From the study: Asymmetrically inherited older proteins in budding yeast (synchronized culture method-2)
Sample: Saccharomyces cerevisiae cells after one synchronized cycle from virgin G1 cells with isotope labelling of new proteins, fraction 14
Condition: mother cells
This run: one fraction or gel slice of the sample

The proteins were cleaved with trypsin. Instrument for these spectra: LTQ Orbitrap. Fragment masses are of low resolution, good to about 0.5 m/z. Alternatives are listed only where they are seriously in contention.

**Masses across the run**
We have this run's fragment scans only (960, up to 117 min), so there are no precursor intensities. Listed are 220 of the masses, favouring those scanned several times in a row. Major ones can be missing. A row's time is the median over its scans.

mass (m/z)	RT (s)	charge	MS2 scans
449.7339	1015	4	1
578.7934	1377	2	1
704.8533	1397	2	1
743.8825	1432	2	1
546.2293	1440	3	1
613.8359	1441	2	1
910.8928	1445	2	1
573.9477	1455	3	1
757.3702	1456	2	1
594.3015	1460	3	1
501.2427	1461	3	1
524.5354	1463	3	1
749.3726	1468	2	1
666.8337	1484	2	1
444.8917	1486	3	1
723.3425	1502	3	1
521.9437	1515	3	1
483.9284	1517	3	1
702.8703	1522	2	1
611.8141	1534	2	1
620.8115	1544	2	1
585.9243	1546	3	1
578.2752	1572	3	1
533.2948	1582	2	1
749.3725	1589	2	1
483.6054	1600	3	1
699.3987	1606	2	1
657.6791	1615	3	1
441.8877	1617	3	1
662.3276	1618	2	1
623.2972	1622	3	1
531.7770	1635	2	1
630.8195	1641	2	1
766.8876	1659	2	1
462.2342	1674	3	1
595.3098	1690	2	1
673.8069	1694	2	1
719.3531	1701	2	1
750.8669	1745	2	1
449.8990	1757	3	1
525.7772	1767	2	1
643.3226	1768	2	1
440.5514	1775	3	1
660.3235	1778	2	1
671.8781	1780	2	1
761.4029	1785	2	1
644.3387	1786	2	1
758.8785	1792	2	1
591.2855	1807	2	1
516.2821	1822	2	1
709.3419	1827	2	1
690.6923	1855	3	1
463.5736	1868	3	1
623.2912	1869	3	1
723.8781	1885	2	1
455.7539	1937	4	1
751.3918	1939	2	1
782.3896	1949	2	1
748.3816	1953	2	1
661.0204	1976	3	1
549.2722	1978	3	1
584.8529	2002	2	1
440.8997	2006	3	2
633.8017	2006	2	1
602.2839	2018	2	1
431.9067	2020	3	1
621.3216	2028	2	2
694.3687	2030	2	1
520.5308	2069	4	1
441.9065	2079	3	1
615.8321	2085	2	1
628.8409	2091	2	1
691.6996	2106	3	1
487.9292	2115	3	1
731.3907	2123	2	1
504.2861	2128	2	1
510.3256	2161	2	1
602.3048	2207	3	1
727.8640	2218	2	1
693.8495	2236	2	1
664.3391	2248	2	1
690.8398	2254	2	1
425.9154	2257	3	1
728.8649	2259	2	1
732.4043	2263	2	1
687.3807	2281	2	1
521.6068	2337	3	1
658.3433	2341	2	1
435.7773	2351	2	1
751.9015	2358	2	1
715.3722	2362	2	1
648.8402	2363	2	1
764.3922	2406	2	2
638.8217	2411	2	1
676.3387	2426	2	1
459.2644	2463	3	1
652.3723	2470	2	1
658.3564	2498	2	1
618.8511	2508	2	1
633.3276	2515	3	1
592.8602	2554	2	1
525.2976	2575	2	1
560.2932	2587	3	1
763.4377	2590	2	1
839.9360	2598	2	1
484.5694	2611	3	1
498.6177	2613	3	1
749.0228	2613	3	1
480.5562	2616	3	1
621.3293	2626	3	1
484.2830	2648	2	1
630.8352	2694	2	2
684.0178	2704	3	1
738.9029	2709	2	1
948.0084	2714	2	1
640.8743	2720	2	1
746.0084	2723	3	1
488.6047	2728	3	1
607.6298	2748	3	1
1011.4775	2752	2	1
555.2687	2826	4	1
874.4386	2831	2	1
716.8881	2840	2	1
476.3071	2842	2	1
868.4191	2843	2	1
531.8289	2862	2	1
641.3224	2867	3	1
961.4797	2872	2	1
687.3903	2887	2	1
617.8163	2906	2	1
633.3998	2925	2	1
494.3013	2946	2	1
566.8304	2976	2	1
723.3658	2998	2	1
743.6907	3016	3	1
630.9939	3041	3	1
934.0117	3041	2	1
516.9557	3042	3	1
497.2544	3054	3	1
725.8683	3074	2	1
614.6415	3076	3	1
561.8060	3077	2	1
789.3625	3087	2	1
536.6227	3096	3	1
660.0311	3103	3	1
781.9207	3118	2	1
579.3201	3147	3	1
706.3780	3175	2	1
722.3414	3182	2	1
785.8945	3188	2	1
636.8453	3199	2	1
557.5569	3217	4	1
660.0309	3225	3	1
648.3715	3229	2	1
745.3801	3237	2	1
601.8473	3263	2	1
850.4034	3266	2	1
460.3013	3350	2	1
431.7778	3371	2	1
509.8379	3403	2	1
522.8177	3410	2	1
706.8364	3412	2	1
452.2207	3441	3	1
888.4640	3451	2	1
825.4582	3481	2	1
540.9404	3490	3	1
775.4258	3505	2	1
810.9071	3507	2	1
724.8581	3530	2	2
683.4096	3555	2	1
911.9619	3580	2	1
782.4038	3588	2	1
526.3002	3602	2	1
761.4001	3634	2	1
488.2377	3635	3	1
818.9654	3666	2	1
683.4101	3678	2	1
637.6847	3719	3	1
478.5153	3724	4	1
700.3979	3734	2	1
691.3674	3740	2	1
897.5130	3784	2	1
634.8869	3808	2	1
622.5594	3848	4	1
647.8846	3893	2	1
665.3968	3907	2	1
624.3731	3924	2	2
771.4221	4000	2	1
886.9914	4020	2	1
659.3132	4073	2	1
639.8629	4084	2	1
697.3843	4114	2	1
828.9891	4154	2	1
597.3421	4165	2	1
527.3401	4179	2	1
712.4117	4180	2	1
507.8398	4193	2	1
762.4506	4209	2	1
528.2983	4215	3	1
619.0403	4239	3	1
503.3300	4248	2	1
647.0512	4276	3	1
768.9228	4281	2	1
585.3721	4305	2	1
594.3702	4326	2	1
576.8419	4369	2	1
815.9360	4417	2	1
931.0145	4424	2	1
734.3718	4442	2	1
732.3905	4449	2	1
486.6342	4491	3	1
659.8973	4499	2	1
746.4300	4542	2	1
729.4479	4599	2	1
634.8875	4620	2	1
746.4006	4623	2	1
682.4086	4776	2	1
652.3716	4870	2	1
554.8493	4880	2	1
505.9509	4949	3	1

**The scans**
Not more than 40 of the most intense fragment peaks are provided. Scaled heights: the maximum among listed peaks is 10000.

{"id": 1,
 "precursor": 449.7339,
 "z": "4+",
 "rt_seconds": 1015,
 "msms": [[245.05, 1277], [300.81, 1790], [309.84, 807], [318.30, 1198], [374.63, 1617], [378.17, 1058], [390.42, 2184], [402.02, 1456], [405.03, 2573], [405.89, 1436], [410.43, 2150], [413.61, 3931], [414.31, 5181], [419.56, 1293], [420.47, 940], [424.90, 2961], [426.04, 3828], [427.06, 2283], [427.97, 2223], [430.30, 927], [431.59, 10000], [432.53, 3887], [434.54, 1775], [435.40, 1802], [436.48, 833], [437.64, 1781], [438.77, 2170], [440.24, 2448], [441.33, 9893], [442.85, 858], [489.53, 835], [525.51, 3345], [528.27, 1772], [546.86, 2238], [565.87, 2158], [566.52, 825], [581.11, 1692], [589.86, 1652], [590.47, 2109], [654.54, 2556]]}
Match: TGGHRPQISDEEVSKR [toss-up]; TGGHRPQLSDEEVSKR [toss-up]
The sequence fits with Ile and with Leu.
Protein: Uncharacterized protein YLR361C-A (YLR361C-A, Q3E795)
Fragment ions under the best match:
390.42: y(3) +SKR
525.51: b(10)^2
589.86: b(11)^2 +E
654.54: b(12)^2 +E

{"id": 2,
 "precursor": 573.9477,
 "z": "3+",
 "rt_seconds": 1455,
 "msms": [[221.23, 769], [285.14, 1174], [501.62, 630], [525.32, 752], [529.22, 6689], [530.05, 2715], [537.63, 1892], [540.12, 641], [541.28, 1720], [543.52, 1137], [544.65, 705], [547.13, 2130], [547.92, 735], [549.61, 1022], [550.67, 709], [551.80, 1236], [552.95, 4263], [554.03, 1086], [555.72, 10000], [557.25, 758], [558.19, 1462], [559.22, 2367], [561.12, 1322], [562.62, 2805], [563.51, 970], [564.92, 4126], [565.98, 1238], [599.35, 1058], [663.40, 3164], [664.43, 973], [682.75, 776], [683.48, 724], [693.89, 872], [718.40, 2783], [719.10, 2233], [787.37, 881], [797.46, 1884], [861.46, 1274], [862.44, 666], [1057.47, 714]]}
Match: M[Oxidation]HAVAHPYGSLQGSDK[Label:13C(6)] [very likely]; MH[Oxidation]AVAHPYGSLQGSDK[Label:13C(6)] [long shot]
The peaks do not settle the modification site.
Protein: Phosphomevalonate kinase (ERG8, P24521)
Fragment ions under the best match:
540.12: y(5)
797.46: y(8) +GSL
1057.47: y(10) +PY
529.22: y(10)^2
682.75: y(13)^2 +VAH
787.37: y(15)^2 +HA
285.14: b(2) +M[Oxidation]H
663.40: b(6)
664.43: b(6)+i

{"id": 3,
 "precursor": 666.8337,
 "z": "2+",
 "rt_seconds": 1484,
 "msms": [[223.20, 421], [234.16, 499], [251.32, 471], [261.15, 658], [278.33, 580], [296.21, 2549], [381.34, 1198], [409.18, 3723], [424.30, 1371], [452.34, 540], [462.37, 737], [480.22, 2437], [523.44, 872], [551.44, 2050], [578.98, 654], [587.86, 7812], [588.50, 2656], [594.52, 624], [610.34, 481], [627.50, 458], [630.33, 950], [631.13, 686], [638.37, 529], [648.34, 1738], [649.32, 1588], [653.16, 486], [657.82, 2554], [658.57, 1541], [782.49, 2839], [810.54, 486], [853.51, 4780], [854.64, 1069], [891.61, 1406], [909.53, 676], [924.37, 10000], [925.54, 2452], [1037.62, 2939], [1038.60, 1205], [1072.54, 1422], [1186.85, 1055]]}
Match: TGHIAADGSVYNK [near certain]
Protein: Hexokinase-1 (HXK1, P04806)
Fragment ions:
261.15: y(2) +NK
424.30: y(3) +Y
523.44: y(4) +V
610.34: y(5) +S
782.49: y(7) +DG
853.51: y(8) +A
924.37: y(9) +A
1037.62: y(10) +I
587.86: y(11)^2 +H
296.21: b(3) +TGH
409.18: b(4) +I
480.22: b(5) +A
551.44: b(6) +A
810.54: b(9) +DGS
909.53: b(10) +V
1072.54: b(11) +Y
1186.85: b(12) +N
578.98: y(11)-18^2
278.33: b(3)-18
462.37: b(5)-18
648.34: b(7)-18
891.61: b(10)-18
381.34: a(4)
452.34: a(5)
638.37: a(7)
657.82: precursor-18^2
854.64: y(8)+i
925.54: y(9)+i
1038.60: y(10)+i

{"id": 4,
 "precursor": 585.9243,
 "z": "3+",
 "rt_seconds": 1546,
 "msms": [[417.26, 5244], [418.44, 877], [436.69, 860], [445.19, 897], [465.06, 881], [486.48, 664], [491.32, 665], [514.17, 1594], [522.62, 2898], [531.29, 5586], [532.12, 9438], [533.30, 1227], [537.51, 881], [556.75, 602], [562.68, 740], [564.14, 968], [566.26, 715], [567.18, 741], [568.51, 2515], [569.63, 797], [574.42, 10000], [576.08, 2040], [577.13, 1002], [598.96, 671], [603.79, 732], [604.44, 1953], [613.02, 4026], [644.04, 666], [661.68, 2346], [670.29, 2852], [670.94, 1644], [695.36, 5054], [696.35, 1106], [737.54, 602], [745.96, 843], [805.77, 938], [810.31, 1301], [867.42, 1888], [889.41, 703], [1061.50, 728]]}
Match: KHGFMSSNGDYDGANR [near certain]
Protein: Coatomer subunit delta (RET2, P43621)
Fragment ions:
417.26: y(4)
532.12: y(5) +D
695.36: y(6) +Y
810.31: y(7) +D
867.42: y(8) +G
491.32: y(9)^2 +N
644.04: y(12)^2 +MSS
745.96: y(14)^2 +GF
889.41: b(8)
445.19: b(8)^2
1061.50: b(10) +GD
531.29: b(10)^2
613.02: b(11)^2 +Y
514.17: y(5)-18
603.79: b(11)-18^2
436.69: b(8)-17^2 or b(8)-18^2
670.29: b(12)^2 or b(6)-18
418.44: y(4)+i
533.30: y(5)+i
696.35: y(6)+i

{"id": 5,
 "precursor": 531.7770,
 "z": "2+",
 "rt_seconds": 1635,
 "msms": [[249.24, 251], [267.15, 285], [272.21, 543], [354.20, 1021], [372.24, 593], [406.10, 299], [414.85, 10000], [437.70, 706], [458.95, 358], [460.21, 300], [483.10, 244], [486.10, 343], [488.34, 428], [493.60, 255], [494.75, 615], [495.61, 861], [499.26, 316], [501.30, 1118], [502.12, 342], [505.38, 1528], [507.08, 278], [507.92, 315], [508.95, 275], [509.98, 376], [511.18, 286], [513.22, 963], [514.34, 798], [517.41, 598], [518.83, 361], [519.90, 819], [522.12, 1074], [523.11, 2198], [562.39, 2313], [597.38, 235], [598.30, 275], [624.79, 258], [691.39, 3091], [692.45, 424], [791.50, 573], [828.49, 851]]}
Match: SFHEGNLPR[Label:13C(6)] [near certain]
Protein: Protein phosphatase 2C homolog 2 (PTC2, P39966)
Fragment ions:
505.38: y(4)
562.39: y(5) +G
691.39: y(6) +E
828.49: y(7) +H
414.85: y(7)^2
372.24: b(3) +SFH
501.30: b(4) +E
354.20: b(3)-18
523.11: precursor-18^2
502.12: b(4)+i
692.45: y(6)+i

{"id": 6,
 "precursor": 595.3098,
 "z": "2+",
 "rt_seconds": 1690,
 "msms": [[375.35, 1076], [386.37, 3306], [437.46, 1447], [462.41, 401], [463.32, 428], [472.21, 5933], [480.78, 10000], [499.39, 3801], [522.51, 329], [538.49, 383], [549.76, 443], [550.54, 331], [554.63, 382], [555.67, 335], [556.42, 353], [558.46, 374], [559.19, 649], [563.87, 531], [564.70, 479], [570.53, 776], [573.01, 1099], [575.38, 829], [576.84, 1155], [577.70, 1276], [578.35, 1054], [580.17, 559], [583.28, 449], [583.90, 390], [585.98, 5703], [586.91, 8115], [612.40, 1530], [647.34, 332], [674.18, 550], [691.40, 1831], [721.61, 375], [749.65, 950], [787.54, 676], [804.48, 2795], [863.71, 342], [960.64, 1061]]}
Match: NDPNHILPNR [near certain]
Protein: Malate synthase 1 (MLS1, P30952)
Fragment ions:
386.37: y(3) +PNR
499.39: y(4) +L
612.40: y(5) +I
749.65: y(6) +H
375.35: y(6)^2
863.71: y(7) +N
960.64: y(8) +P
480.78: y(8)^2
538.49: y(9)^2 +D
578.35: b(5)
691.40: b(6) +I
804.48: b(7) +L
787.54: b(7)-17
585.98: precursor-18^2

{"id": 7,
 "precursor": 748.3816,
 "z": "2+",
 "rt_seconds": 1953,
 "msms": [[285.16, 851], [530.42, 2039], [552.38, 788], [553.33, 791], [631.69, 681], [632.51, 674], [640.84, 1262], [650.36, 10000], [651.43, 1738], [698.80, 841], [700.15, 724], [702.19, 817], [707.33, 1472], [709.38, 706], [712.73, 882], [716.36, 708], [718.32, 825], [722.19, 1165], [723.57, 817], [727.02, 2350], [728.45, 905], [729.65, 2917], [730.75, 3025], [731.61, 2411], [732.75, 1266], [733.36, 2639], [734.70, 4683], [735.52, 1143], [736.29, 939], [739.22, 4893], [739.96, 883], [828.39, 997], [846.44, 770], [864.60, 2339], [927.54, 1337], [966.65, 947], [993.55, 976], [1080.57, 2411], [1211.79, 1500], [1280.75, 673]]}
Match: SQSLSEITPGPHSR [very likely]
Protein: Oxysterol-binding protein homolog 1 (SWH1, P35845)
Fragment ions:
553.33: y(5)
650.36: y(6) +P
864.60: y(8) +IT
993.55: y(9) +E
1080.57: y(10) +S
1280.75: y(12) +SL
640.84: y(12)^2
733.36: y(7)-18
285.16: b(3)-18
728.45: b(7)-17
828.39: b(8)-18
739.22: precursor-18^2
651.43: y(6)+i

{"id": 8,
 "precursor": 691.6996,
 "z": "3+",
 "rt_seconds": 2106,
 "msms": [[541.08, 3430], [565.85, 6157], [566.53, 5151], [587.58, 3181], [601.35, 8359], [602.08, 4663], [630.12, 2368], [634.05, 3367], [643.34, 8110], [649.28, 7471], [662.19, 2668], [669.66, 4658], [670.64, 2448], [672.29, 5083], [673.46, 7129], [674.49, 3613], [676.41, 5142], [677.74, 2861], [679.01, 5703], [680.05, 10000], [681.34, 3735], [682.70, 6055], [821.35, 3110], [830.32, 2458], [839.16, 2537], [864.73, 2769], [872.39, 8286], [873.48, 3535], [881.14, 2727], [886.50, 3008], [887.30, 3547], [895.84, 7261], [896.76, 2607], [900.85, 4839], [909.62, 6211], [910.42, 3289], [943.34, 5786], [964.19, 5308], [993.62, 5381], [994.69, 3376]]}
Match: VRPPITTVEHAGDESSLHK [near certain]
Protein: Peroxisomal acyl-coenzyme A thioester hydrolase 1 (TES1, P41903)
Fragment ions:
872.39: y(8)
943.34: y(9) +A
541.08: y(10)^2 +H
909.62: y(17)^2
864.73: b(8)
993.62: b(9) +E
565.85: b(10)^2 +H
601.35: b(11)^2 +A
630.12: b(12)^2 +G
839.16: b(16)^2
895.84: b(17)^2 +L
964.19: b(18)^2 +H
830.32: b(16)-18^2 or b(16)-17^2
873.48: y(8)+i
994.69: b(9)+i

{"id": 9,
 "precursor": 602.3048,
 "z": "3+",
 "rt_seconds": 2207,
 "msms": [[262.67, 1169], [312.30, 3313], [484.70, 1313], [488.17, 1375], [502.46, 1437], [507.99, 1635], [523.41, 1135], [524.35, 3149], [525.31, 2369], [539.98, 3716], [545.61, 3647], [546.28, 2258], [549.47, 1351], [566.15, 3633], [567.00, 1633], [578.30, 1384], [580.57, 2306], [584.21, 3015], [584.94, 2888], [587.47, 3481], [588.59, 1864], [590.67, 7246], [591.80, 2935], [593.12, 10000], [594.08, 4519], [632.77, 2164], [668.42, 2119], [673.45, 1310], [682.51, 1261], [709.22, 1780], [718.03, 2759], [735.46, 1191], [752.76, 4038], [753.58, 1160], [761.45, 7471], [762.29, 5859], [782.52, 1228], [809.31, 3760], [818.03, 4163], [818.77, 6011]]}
Match: GLLSAEHTTLNGSPDHR [near certain]
Protein: Cysteine desulfurase, mitochondrial (NFS1, P25374)
Fragment ions:
312.30: y(2) +HR
524.35: y(4) +PD
262.67: y(4)^2
668.42: y(6) +GS
782.52: y(7) +N
549.47: y(10)^2 +TTL
682.51: y(12)^2 +EH
718.03: y(13)^2 +A
761.45: y(14)^2 +S
818.03: y(15)^2 +L

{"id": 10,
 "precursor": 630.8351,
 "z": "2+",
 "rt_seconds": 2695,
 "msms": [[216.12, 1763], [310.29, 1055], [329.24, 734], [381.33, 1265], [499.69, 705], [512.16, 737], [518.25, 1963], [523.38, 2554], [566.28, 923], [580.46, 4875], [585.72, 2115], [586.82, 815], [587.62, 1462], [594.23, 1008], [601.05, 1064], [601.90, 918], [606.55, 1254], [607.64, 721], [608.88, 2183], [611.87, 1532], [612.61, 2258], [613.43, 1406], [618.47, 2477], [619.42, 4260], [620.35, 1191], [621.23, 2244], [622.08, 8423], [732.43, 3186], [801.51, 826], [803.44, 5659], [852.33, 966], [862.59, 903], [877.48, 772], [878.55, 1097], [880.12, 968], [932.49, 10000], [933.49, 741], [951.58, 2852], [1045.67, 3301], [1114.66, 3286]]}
Match: TNIEALTHAYK [near certain]
Protein: Pre-rRNA-processing protein IPI3 (IPI3, P53877)
Fragment ions:
310.29: y(2) +YK
381.33: y(3) +A
518.25: y(4) +H
619.42: y(5) +T
732.43: y(6) +L
803.44: y(7) +A
932.49: y(8) +E
1045.67: y(9) +I
523.38: y(9)^2
580.46: y(10)^2 +N
216.12: b(2) +TN
329.24: b(3) +I
951.58: b(9)
1114.66: b(10) +Y
512.16: b(5)-17
862.59: b(8)-18
622.08: precursor-18^2
620.35: y(5)+i

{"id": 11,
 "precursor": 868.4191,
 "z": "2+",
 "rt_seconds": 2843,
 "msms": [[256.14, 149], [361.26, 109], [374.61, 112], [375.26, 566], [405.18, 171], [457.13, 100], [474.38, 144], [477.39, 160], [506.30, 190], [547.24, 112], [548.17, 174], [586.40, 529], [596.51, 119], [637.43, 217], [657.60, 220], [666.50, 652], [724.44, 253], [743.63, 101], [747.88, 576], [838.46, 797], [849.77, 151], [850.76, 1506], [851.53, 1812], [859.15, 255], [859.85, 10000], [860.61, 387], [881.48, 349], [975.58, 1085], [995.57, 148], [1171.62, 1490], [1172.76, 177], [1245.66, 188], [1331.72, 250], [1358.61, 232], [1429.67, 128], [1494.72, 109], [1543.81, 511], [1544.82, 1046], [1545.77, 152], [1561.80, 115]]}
Match: QLYC[Carbamidomethyl]PVHNSYLADR [near certain]
Protein: Methionine--tRNA ligase, cytoplasmic (MES1, P00958)
Fragment ions:
361.26: y(3) +ADR
474.38: y(4) +L
637.43: y(5) +Y
724.44: y(6) +S
838.46: y(7) +N
975.58: y(8) +H
1171.62: y(10) +PV
586.40: y(10)^2
1331.72: y(11) +C[Carbamidomethyl]
666.50: y(11)^2
747.88: y(12)^2 +Y
1561.80: b(13)
657.60: y(11)-18^2
881.48: b(7)-17
1358.61: b(11)-17
1543.81: b(13)-18
1544.82: b(13)-17
859.85: precursor-18^2
1172.76: y(10)+i
1545.77: b(13)-17+i

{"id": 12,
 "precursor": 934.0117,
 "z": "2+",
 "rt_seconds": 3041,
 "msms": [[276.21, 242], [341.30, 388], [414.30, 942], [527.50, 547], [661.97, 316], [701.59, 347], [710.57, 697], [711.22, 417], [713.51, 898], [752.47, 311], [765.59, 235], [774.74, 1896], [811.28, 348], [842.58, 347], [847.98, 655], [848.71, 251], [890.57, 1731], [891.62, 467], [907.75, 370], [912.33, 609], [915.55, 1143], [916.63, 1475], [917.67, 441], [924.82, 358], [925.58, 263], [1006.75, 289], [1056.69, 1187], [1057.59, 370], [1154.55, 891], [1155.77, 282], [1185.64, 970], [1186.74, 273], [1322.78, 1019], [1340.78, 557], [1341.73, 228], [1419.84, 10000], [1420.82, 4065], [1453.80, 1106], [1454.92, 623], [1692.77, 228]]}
Match: TAFKPHELTESVLPAAR [near certain]
Protein: Cytochrome b-c1 complex subunit 2, mitochondrial (QCR2, P07257)
Fragment ions:
414.30: y(4)
713.51: y(7) +SVL
842.58: y(8) +E
1056.69: y(10) +LT
1185.64: y(11) +E
1322.78: y(12) +H
1419.84: y(13) +P
710.57: y(13)^2
774.74: y(14)^2 +K
847.98: y(15)^2 +F
1154.55: b(10)
1340.78: b(12) +SV
1453.80: b(13) +L
701.59: y(13)-18^2
765.59: y(14)-18^2
1057.59: y(10)+i
1186.74: y(11)+i
1341.73: b(12)+i
1420.82: y(13)+i
1454.92: b(13)+i

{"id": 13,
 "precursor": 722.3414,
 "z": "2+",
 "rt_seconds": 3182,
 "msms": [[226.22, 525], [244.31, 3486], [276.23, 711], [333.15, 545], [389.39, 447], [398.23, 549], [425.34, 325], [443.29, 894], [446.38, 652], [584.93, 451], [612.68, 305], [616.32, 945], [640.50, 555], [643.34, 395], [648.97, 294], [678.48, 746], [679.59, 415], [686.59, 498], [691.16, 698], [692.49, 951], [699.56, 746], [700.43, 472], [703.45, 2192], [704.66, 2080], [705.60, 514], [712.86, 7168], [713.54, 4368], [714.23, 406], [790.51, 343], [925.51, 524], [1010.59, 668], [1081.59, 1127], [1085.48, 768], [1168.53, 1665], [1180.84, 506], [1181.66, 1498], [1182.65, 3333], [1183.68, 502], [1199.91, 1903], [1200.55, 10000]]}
Match: FQSAGYFFHDPK [near certain]
Protein: 4-aminobutyrate aminotransferase (UGA1, P17649)
Fragment ions:
244.31: y(2) +PK
643.34: y(5) +FHD
790.51: y(6) +F
1010.59: y(8) +GY
1081.59: y(9) +A
1168.53: y(10) +S
584.93: y(10)^2
648.97: y(11)^2 +Q
276.23: b(2) +FQ
1085.48: b(9)
1200.55: b(10) +D
226.22: y(2)-18
1182.65: b(10)-18
712.86: precursor-18^2

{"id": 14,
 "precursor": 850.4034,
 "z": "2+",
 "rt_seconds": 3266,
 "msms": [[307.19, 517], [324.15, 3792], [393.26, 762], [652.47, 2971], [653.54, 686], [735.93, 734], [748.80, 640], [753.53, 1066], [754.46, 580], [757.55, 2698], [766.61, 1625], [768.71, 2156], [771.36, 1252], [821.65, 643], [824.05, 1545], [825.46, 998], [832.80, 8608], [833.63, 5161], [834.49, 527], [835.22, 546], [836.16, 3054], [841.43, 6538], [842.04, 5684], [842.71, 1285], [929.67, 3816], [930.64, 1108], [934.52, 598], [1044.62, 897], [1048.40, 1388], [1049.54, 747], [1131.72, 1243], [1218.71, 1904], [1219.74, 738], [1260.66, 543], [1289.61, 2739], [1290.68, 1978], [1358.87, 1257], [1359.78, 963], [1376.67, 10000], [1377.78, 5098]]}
Match: WHSASSDYNPFLNR[Label:13C(6)] [near certain]
Protein: Very-long-chain enoyl-CoA reductase (TSC13, Q99190)
Fragment ions:
652.47: y(5)
766.61: y(6) +N
929.67: y(7) +Y
1044.62: y(8) +D
1131.72: y(9) +S
1218.71: y(10) +S
1289.61: y(11) +A
1376.67: y(12) +S
757.55: y(13)^2 +H
324.15: b(2) +WH
771.36: b(7)
934.52: b(8) +Y
1048.40: b(9) +N
307.19: b(2)-17
393.26: b(3)-18
753.53: b(7)-18
841.43: precursor-18^2
653.54: y(5)+i
754.46: b(7)-18+i
930.64: y(7)+i
1049.54: b(9)+i
1219.74: y(10)+i
1290.68: y(11)+i
1377.78: y(12)+i

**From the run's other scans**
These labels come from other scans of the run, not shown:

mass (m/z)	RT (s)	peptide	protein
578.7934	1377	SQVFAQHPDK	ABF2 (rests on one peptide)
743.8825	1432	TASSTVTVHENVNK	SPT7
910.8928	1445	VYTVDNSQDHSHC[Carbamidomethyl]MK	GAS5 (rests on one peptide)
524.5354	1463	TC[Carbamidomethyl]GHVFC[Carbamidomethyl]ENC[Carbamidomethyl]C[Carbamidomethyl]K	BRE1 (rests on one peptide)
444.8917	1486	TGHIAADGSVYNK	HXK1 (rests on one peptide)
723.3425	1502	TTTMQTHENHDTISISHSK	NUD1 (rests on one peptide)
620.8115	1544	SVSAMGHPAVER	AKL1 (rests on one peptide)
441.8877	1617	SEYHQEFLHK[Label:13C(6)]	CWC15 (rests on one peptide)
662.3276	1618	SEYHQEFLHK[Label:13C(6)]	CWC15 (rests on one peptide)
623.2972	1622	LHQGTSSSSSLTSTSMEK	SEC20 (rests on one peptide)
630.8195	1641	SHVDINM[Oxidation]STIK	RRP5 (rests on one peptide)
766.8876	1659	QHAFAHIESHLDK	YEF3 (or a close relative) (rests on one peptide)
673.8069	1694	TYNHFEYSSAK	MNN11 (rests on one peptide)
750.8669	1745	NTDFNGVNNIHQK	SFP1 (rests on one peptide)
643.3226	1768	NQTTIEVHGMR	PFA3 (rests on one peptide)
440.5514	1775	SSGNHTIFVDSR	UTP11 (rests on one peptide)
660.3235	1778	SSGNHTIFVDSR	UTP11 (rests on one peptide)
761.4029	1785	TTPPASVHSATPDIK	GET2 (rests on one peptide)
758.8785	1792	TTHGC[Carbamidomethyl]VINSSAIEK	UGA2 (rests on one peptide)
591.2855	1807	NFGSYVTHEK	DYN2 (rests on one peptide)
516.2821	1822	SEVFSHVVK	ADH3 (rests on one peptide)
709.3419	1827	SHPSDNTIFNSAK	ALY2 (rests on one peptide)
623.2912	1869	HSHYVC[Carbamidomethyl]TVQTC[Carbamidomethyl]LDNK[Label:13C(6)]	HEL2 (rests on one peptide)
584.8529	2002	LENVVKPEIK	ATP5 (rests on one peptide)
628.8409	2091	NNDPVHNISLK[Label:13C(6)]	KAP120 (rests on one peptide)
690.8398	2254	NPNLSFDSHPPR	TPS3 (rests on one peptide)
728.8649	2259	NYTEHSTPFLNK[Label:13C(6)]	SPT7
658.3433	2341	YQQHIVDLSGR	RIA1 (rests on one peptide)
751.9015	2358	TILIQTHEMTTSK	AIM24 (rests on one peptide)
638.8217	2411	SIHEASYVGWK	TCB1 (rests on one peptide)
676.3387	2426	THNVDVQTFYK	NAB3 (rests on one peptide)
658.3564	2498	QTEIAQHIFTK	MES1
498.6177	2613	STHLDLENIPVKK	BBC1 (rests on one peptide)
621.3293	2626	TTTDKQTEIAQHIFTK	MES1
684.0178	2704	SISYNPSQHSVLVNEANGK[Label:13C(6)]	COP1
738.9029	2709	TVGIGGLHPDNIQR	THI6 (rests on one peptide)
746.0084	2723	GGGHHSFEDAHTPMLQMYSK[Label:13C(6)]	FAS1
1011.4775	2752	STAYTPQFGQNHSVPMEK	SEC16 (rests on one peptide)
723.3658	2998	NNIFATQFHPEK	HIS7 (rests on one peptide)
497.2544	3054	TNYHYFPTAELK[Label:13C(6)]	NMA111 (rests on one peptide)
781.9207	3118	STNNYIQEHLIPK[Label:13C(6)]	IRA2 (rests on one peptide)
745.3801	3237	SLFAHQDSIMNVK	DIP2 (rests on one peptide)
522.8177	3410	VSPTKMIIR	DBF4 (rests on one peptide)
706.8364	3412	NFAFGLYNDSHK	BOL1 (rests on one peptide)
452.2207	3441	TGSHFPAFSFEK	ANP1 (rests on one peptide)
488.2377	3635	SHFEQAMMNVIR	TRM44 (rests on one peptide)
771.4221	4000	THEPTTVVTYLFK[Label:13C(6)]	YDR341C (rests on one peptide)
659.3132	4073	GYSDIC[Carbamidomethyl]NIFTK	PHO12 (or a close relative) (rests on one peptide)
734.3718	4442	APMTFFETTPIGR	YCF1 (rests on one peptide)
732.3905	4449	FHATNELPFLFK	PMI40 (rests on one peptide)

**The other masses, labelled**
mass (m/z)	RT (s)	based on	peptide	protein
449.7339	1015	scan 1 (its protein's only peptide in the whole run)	TGGHRPQISDEEVSKR (I or L uncertain)	YLR361C-A (rests on one peptide)
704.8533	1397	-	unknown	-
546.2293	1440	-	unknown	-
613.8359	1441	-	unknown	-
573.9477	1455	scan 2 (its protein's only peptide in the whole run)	M[Oxidation]HAVAHPYGSLQGSDK[Label:13C(6)] (site uncertain)	ERG8 (rests on one peptide)
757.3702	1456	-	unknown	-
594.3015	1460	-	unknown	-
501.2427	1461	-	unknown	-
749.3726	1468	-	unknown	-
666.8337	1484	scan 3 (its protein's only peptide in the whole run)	TGHIAADGSVYNK	HXK1 (rests on one peptide)
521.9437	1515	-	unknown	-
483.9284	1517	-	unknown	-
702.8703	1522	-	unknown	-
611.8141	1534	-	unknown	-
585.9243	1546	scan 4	KHGFMSSNGDYDGANR	RET2
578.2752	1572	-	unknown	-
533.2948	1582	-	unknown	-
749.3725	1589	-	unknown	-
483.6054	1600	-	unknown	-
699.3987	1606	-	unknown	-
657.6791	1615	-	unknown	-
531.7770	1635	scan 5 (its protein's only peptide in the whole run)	SFHEGNLPR[Label:13C(6)]	PTC2 (rests on one peptide)
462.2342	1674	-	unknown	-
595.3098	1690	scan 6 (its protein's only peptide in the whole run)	NDPNHILPNR	MLS1 (rests on one peptide)
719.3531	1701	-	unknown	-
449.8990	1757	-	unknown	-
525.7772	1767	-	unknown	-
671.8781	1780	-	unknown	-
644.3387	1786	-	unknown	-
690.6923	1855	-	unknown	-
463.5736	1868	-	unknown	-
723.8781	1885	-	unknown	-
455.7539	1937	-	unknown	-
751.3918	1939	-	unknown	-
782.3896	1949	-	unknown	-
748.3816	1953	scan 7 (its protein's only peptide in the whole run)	SQSLSEITPGPHSR	SWH1 (rests on one peptide)
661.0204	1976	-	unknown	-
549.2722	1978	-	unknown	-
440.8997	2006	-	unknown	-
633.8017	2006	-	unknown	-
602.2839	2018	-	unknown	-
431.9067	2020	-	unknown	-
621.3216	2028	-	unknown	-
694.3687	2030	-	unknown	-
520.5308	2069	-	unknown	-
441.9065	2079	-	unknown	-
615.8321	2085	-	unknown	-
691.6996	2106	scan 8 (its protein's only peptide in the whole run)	VRPPITTVEHAGDESSLHK	TES1 (rests on one peptide)
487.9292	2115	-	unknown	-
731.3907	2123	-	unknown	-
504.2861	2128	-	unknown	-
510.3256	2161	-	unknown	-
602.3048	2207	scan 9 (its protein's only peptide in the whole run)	GLLSAEHTTLNGSPDHR	NFS1 (rests on one peptide)
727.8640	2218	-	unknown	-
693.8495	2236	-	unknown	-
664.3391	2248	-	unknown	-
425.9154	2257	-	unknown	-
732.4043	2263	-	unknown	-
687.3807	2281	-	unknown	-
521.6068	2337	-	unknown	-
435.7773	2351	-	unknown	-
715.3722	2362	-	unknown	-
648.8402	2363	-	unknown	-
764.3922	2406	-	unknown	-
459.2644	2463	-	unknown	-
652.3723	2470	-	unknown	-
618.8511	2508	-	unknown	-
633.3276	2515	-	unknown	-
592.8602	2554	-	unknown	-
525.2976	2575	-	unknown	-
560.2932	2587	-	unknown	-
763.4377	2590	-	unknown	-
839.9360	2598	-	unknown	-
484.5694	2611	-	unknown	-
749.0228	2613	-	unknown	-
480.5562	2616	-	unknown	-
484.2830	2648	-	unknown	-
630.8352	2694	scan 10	TNIEALTHAYK	IPI3
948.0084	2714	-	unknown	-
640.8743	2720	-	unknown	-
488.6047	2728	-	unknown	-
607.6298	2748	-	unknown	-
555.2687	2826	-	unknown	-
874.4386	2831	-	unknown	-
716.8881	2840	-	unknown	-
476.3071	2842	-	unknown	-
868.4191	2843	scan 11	QLYC[Carbamidomethyl]PVHNSYLADR	MES1
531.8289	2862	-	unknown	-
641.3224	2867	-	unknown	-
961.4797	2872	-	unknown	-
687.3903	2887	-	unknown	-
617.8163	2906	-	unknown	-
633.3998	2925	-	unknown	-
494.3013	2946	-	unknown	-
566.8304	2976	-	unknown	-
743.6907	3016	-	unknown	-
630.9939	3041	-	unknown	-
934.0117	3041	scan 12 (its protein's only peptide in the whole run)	TAFKPHELTESVLPAAR	QCR2 (rests on one peptide)
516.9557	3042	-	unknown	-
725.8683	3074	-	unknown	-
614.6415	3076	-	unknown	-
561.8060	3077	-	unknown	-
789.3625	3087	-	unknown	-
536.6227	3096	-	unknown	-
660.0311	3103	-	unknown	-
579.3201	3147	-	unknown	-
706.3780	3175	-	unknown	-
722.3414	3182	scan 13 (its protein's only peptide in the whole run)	FQSAGYFFHDPK	UGA1 (rests on one peptide)
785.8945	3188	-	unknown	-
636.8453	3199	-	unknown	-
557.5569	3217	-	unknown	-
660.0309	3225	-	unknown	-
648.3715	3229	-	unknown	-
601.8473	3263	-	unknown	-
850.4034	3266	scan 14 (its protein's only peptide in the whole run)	WHSASSDYNPFLNR[Label:13C(6)]	TSC13 (rests on one peptide)
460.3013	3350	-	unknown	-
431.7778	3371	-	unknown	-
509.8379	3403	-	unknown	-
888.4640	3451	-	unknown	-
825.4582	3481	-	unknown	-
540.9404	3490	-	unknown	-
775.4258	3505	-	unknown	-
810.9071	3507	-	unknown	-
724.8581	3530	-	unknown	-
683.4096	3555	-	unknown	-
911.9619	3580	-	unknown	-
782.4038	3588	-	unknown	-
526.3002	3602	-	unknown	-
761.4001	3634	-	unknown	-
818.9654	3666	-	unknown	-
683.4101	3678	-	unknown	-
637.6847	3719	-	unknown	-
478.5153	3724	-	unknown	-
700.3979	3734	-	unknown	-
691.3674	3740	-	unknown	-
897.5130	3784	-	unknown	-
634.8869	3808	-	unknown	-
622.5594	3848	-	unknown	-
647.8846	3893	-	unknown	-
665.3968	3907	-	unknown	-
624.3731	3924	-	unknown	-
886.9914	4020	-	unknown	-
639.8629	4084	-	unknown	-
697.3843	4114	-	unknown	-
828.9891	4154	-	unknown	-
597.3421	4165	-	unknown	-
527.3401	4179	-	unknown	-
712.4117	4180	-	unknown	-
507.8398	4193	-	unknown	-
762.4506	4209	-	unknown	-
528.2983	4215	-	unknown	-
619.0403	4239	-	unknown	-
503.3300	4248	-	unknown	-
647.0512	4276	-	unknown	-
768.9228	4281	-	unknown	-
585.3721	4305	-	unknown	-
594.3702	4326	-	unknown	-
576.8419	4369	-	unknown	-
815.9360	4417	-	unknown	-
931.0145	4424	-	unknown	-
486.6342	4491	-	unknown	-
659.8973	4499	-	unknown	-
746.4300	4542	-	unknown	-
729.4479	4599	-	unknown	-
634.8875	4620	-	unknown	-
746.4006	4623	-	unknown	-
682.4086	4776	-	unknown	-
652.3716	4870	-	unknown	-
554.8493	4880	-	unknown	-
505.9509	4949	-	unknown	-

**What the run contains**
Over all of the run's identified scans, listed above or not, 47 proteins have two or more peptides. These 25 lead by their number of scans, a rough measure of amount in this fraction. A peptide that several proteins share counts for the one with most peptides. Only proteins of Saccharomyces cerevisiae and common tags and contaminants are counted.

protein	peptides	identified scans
Large ribosomal subunit protein uL3 (RPL3, P14126)	2	8
Elongation factor 2 (EFT1, P32324)	4	7
Ribosome-associated molecular chaperone SSB2 (SSB2, P40150)	4	6
GMP synthase [glutamine-hydrolyzing] (GUA1, P38625)	3	6
Fructose-bisphosphate aldolase (FBA1, P14540)	2	6
Methionine--tRNA ligase, cytoplasmic (MES1, P00958)	4	5
Hexokinase-2 (HXK2, P04807)	2	5
Pyruvate kinase 1 (CDC19, P00549)	4	4
Fatty acid synthase subunit beta (FAS1, P07149)	3	4
Large ribosomal subunit protein eL8B (RPL8B, P29453)	2	4
E3 ubiquitin-protein ligase TOM1 (TOM1, Q03280)	2	4
Phosphoglycerate kinase (PGK1, P00560)	2	4
Acetyl-CoA carboxylase (ACC1, Q00955)	3	3
ATP-dependent 6-phosphofructokinase subunit alpha (PFK1, P16861)	3	3
Adenosylhomocysteinase (SAH1, P39954)	3	3
Enolase 2 (ENO2, P00925)	3	3
Glyceraldehyde-3-phosphate dehydrogenase 3 (TDH3, P00359)	3	3
SAGA complex subunit SPT7 (SPT7, P35177)	3	3
DNA polymerase epsilon catalytic subunit A (POL2, P21951)	3	3
Import motor subunit, mitochondrial (SSC1, P0CS90)	3	3
Protein SCP160 (SCP160, P06105)	3	3
Keratin, type II cytoskeletal 1 (KRT1, P04264, Homo sapiens), a common contaminant	3	3
Coatomer subunit alpha (COP1, P53622)	2	3
Alcohol dehydrogenase 1 (ADH1, P00330)	2	3
Coatomer subunit delta (RET2, P43621)	2	3